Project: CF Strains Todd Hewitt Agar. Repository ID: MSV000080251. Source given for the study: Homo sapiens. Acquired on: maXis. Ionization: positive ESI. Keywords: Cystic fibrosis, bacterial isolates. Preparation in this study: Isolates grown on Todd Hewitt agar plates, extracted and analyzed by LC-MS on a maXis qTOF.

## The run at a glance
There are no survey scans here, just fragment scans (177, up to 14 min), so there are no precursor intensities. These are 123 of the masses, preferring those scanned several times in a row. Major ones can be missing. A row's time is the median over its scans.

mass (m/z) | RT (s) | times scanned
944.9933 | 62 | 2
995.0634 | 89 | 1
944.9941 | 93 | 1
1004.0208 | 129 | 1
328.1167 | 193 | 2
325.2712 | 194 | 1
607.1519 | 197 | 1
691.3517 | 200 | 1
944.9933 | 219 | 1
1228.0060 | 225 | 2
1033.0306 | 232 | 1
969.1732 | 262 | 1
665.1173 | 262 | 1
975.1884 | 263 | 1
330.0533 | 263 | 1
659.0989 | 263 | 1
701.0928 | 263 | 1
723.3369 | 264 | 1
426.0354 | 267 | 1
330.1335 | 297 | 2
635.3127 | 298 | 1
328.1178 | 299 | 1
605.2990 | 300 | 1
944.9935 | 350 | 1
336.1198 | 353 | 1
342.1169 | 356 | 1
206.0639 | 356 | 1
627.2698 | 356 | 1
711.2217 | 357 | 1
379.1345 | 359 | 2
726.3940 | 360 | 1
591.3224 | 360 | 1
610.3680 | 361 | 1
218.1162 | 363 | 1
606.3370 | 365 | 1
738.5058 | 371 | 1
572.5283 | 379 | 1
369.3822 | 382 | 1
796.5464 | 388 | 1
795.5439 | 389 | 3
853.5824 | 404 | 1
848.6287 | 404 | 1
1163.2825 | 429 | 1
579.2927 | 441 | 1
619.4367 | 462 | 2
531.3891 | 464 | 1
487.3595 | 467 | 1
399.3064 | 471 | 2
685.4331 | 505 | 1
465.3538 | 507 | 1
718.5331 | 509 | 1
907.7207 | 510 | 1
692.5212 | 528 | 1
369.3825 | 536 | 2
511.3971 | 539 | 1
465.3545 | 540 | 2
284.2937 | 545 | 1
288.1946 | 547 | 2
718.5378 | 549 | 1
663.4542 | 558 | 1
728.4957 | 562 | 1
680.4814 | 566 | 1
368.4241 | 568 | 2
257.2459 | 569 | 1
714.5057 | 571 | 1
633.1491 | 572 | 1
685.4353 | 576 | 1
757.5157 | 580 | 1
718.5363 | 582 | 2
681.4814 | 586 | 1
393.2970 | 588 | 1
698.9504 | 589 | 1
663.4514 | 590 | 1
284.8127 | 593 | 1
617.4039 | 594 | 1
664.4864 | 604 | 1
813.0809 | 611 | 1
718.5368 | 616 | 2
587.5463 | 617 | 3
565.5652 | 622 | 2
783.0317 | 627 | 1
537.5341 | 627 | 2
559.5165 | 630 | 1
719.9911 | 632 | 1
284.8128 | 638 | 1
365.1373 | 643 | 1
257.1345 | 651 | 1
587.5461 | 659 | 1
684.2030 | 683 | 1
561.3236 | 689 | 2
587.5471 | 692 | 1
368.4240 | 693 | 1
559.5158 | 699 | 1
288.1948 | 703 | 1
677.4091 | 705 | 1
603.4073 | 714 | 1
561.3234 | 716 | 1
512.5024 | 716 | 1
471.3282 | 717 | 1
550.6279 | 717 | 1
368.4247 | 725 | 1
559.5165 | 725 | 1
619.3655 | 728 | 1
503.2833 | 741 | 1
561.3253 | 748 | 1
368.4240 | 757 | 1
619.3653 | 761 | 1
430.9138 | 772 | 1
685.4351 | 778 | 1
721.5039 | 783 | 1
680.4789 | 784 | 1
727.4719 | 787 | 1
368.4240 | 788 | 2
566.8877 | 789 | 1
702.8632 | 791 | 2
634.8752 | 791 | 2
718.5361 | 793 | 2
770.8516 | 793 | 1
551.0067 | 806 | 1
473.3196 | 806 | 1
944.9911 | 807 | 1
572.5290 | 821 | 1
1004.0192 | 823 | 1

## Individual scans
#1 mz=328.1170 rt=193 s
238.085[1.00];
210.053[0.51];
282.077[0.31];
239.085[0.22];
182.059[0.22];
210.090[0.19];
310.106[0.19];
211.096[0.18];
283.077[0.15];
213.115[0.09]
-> Likely formula C18H17NO5 ([M+H]+, ion C18H18NO5+). (p = 0.87).
Annotated peaks: 310.106 = C18H16NO4+ (H2O lost) | 282.077 = C16H12NO4+ (C2H6O lost) | 238.085 = C15H12NO2+ (C3H6O3 lost) | 210.090 = C14H12NO+ | 210.053 = C13H8NO2+ | 182.059 = C12H8NO+

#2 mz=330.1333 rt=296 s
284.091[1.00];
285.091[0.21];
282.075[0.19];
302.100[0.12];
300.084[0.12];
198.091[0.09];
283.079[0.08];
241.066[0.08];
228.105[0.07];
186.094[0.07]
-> Likely formula C18H19NO5 ([M+H]+, ion C18H20NO5+). (p = 0.85).
Annotated peaks: 302.100 = C16H16NO5+ (C2H4 lost) | 300.084 = C16H14NO5+ (C2H6 lost) | 284.091 = C16H14NO4+ (C2H6O lost) | 282.075 = C16H12NO4+ | 198.091 = C13H12NO+

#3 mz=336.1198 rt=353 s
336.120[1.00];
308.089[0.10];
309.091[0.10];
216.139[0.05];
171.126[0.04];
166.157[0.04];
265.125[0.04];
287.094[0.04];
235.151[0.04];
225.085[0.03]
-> Tentatively Coumarin 314, CCOC(=O)c1cc2cc3c4c(c2oc1=O)CCCN4CCC3 (C18H19NO4, [M+Na]+).

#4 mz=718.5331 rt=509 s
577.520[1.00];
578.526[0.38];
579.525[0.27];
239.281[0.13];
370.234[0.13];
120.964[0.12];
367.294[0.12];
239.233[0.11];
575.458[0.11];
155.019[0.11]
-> Likely formula C39H76NO8P ([M+H]+, ion C39H77NO8P+). (p = 0.74). Likely class: Glycerophospholipids.
Annotated peaks: 577.520 = C37H69O4+ | 575.458 = C36H64O3P+ | 367.294 = C19H44O4P+

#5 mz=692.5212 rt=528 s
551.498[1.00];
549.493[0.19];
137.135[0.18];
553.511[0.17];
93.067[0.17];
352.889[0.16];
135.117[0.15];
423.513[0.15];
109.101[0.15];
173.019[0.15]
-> Level 3: PE 32:0 | C37H74NO8P | [M+H]+.
Annotated peaks: 551.498 = C35H67O4+ | 173.019 = C3H10O6P+ | 135.117 = C10H15+ | 109.101 = C8H13+

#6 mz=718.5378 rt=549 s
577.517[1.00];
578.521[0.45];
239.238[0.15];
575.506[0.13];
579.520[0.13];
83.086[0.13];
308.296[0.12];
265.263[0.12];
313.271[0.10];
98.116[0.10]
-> Level 3: PE 34:1 | C39H76NO8P | [M+H]+. Sum composition; the individual chains are not resolved.
Annotated peaks: 577.517 = C37H69O4+ | 575.506 = C37H67O4+ | 313.271 = C19H37O3+ | 308.296 = C20H38NO+ | 239.238 = C16H31O+ | 83.086 = C6H11+

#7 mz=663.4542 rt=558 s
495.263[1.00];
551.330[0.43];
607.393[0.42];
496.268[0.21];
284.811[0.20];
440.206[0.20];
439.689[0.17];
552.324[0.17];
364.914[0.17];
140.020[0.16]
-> [M+H]+ of C42H63O4P; a weak lead is Tris(2,4-di-tert-butylphenyl)phosphate, CC(C)(C)c1ccc(OP(=O)(Oc2ccc(C(C)(C)C)cc2C(C)(C)C)Oc2ccc(C(C)(C)C)cc2C(C)(C)C)c(C(C)(C)C)c1 or something close to it. Much of the strong signal is not assigned to this ion.

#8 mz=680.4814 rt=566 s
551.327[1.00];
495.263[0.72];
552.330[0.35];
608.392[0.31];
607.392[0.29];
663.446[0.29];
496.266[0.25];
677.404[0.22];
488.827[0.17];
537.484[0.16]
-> Tentatively Tris(2,4-di-tert-butylphenyl)phosphate, CC(C)(C)c1ccc(OP(=O)(Oc2ccc(C(C)(C)C)cc2C(C)(C)C)Oc2ccc(C(C)(C)C)cc2C(C)(C)C)c(C(C)(C)C)c1 (C42H63O4P, [M+NH4]+). (p = 0.54).
Annotated peaks: 663.446 = C42H64O4P+ (NH3 lost) | 607.392 = C38H56O4P+ (C4H11N lost) | 551.327 = C34H48O4P+ | 495.263 = C30H40O4P+
Structure candidates for C42H63O4P [M+NH4]+, most likely first: Tris(2,4-di-tert-butylphenyl)phosphate, CC(C)(C)c1ccc(OP(=O)(Oc2ccc(C(C)(C)C)cc2C(C)(C)C)Oc2ccc(C(C)(C)C)cc2C(C)(C)C)c(C(C)(C)C)c1, p=0.54 | something else, p=0.46

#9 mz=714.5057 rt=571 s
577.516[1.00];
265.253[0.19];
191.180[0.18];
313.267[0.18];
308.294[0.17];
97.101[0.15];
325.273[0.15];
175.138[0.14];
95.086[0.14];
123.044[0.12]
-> Tentatively the lipid PE 34:3 (C39H72NO8P, [M+H]+). (p = 0.57).
Annotated peaks: 577.516 = C37H69O4+ | 325.273 = C20H37O3+ | 308.294 = C20H38NO+ | 265.253 = C18H33O+ | 191.180 = C14H23+ | 123.044 = C7H7O2+ | 97.101 = C7H13+ | 95.086 = C7H11+

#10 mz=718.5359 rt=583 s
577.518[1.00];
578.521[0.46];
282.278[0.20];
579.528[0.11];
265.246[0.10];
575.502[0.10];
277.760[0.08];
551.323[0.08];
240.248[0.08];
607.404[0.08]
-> Lipid: PE 34:1 (C39H76NO8P, [M+H]+). Only the total of carbons and double bonds is known.
Annotated peaks: 577.518 = C37H69O4+ | 575.502 = C37H67O4+ | 282.278 = C18H36NO+

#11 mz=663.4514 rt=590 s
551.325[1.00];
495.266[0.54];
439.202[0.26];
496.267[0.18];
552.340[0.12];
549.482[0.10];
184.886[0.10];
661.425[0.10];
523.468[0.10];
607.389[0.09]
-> Likely formula C42H63O4P ([M+H]+, ion C42H64O4P+). (p = 0.81).
Annotated peaks: 607.389 = C38H56O4P+ (C4H8 lost) | 551.325 = C34H48O4P+ | 495.266 = C30H40O4P+ | 439.202 = C26H32O4P+
Structure candidates for C42H63O4P [M+H]+, most likely first: Tris(2,4-di-tert-butylphenyl)phosphate, CC(C)(C)c1ccc(OP(=O)(Oc2ccc(C(C)(C)C)cc2C(C)(C)C)Oc2ccc(C(C)(C)C)cc2C(C)(C)C)c(C(C)(C)C)c1, p=0.31 | tris(2,6-ditert-butylphenyl) phosphate, CC(C)(C)c1cccc(C(C)(C)C)c1OP(=O)(Oc1c(C(C)(C)C)cccc1C(C)(C)C)Oc1c(C(C)(C)C)cccc1C(C)(C)C, p=0.04 | something else, p=0.65

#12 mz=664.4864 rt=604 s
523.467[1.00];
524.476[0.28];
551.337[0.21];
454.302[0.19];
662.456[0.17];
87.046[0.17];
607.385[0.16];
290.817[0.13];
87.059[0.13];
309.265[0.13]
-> Tentatively the lipid PE 30:0 (C35H70NO8P, [M+H]+). A better scan would help confirm this. (p = 0.69).
Annotated peaks: 523.467 = C33H63O4+

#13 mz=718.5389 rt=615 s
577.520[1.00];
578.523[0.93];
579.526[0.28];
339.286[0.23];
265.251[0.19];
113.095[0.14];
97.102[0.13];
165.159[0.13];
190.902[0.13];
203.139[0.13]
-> [M+H]+ of PE 34:1, C39H76NO8P (rule-based lipid annotation).
Annotated peaks: 578.523 = C33H73NO4P+ | 577.520 = C37H69O4+ | 339.286 = C21H39O3+ | 265.251 = C18H33O+ | 113.095 = C7H13O+ | 97.102 = C7H13+

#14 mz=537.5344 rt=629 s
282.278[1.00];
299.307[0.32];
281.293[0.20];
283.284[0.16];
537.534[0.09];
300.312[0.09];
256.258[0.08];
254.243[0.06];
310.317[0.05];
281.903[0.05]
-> [M+H]+ of C34H68N2O2; a weak lead is N-[2-(hexadecanoylamino)ethyl]hexadecanamide, CCCCCCCCCCCCCCCC(=O)NCCNC(=O)CCCCCCCCCCCCCCC or something close to it. (p = 0.63). Likely class: Fatty Acyls.
Annotated peaks: 537.534 = C34H69N2O2+ (precursor) | 299.307 = C18H39N2O+ | 282.278 = C18H36NO+ | 281.293 = C18H37N2+

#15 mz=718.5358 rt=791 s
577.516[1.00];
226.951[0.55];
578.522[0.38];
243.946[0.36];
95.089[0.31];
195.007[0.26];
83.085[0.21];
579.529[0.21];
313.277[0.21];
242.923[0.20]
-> Lipid: PE 34:1 (C39H76NO8P, [M+H]+).
Annotated peaks: 577.516 = C37H69O4+ | 83.085 = C6H11+

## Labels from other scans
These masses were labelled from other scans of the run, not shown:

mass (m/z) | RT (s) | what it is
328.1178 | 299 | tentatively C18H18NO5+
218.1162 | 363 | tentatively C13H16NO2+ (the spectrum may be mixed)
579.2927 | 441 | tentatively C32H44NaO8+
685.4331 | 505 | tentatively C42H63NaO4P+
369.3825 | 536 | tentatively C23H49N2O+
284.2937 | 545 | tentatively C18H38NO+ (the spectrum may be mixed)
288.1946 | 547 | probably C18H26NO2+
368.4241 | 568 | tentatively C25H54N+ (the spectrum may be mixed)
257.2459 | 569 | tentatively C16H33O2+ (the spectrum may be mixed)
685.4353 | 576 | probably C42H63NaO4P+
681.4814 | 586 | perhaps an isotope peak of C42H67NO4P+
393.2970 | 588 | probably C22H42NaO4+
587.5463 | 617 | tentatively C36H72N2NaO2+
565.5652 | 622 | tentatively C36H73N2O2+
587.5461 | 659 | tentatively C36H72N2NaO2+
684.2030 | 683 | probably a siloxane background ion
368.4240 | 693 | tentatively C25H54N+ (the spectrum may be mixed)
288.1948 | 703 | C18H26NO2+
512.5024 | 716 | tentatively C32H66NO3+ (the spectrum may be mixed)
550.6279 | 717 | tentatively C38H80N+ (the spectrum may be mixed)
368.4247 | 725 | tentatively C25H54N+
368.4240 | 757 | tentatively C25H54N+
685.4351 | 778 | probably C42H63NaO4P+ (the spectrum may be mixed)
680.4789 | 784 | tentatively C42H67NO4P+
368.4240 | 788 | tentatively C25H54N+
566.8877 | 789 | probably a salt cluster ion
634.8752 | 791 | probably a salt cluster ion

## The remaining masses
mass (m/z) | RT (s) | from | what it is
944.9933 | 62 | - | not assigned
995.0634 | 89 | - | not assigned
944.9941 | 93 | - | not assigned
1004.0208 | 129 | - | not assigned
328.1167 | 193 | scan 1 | probably C18H17NO5 [M+H]+
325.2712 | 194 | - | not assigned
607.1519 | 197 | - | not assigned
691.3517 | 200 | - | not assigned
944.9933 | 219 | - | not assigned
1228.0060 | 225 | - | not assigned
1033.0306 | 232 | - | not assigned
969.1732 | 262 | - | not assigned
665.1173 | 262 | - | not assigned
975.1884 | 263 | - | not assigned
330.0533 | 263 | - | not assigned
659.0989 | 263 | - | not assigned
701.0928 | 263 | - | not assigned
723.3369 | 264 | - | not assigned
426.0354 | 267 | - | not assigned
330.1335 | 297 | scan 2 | probably C18H19NO5 [M+H]+
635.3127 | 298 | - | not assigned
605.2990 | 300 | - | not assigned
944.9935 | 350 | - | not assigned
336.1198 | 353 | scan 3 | tentatively Coumarin 314, C18H19NO4 [M+Na]+, usually a lab contaminant
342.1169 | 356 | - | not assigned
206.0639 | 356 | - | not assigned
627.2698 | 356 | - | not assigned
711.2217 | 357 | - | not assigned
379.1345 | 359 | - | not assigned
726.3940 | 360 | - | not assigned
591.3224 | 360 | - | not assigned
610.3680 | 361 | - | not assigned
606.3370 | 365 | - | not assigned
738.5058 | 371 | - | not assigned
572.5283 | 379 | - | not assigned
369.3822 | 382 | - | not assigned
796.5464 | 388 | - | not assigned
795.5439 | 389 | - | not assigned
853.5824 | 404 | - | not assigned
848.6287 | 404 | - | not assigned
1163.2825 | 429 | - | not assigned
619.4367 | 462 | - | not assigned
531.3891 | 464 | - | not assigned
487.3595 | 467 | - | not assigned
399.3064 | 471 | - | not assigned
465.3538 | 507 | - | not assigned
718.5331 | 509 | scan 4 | probably C39H76NO8P [M+H]+
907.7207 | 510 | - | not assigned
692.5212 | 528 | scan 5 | PE 32:0, C37H74NO8P [M+H]+
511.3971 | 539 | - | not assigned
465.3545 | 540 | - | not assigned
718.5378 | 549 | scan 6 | PE 34:1, C39H76NO8P [M+H]+
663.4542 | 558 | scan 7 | tentatively Tris(2,4-di-tert-butylphenyl)phosphate or an isomer, C42H63O4P [M+H]+ (the spectrum may be mixed), usually a lab contaminant
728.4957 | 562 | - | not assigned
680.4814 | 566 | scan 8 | tentatively Tris(2,4-di-tert-butylphenyl)phosphate, C42H63O4P [M+NH4]+, usually a lab contaminant
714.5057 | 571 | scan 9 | tentatively PE 34:3, C39H72NO8P [M+H]+
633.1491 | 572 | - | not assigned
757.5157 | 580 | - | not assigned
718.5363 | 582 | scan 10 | PE 34:1, C39H76NO8P [M+H]+
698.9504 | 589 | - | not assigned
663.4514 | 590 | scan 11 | probably C42H63O4P [M+H]+
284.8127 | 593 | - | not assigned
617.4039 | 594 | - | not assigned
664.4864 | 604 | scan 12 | tentatively PE 30:0, C35H70NO8P [M+H]+
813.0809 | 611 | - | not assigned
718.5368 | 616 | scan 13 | PE 34:1, C39H76NO8P [M+H]+
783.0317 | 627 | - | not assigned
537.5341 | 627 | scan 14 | tentatively N-[2-(hexadecanoylamino)ethyl]hexadecanamide or an isomer, C34H68N2O2 [M+H]+, usually a lab contaminant
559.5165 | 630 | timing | probably [M+Na]+ of the molecule that gives 537.5341 (tentatively N-[2-(hexadecanoylamino)ethyl]hexadecanamide or an isomer), usually a lab contaminant
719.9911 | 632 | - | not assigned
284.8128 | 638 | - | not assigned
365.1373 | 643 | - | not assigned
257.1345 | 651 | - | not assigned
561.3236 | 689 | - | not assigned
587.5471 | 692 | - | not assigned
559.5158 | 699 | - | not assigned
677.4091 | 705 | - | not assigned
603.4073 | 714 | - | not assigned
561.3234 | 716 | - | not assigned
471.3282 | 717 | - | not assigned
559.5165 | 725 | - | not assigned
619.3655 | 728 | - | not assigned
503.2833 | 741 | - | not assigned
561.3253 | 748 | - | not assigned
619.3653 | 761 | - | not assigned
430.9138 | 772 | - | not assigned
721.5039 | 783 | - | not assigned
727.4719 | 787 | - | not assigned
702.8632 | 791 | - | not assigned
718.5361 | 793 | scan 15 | PE 34:1, C39H76NO8P [M+H]+
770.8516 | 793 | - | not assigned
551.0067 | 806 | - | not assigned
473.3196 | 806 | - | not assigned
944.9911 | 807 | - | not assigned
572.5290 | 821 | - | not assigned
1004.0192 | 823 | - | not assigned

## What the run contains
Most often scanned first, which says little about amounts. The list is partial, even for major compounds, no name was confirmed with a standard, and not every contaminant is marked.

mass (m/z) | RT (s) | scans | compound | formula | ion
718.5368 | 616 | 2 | PE 34:1 | C39H76NO8P | [M+H]+
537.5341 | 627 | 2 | tentatively N-[2-(hexadecanoylamino)ethyl]hexadecanamide or an isomer, usually a lab contaminant | C34H68N2O2 | [M+H]+
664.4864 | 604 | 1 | tentatively PE 30:0 | C35H70NO8P | [M+H]+
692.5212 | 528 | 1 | PE 32:0 | C37H74NO8P | [M+H]+
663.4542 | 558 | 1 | tentatively Tris(2,4-di-tert-butylphenyl)phosphate or an isomer (the spectrum may be mixed), usually a lab contaminant | C42H63O4P | [M+H]+
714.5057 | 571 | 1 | tentatively PE 34:3 | C39H72NO8P | [M+H]+
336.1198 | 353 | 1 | tentatively Coumarin 314, usually a lab contaminant | C18H19NO4 | [M+Na]+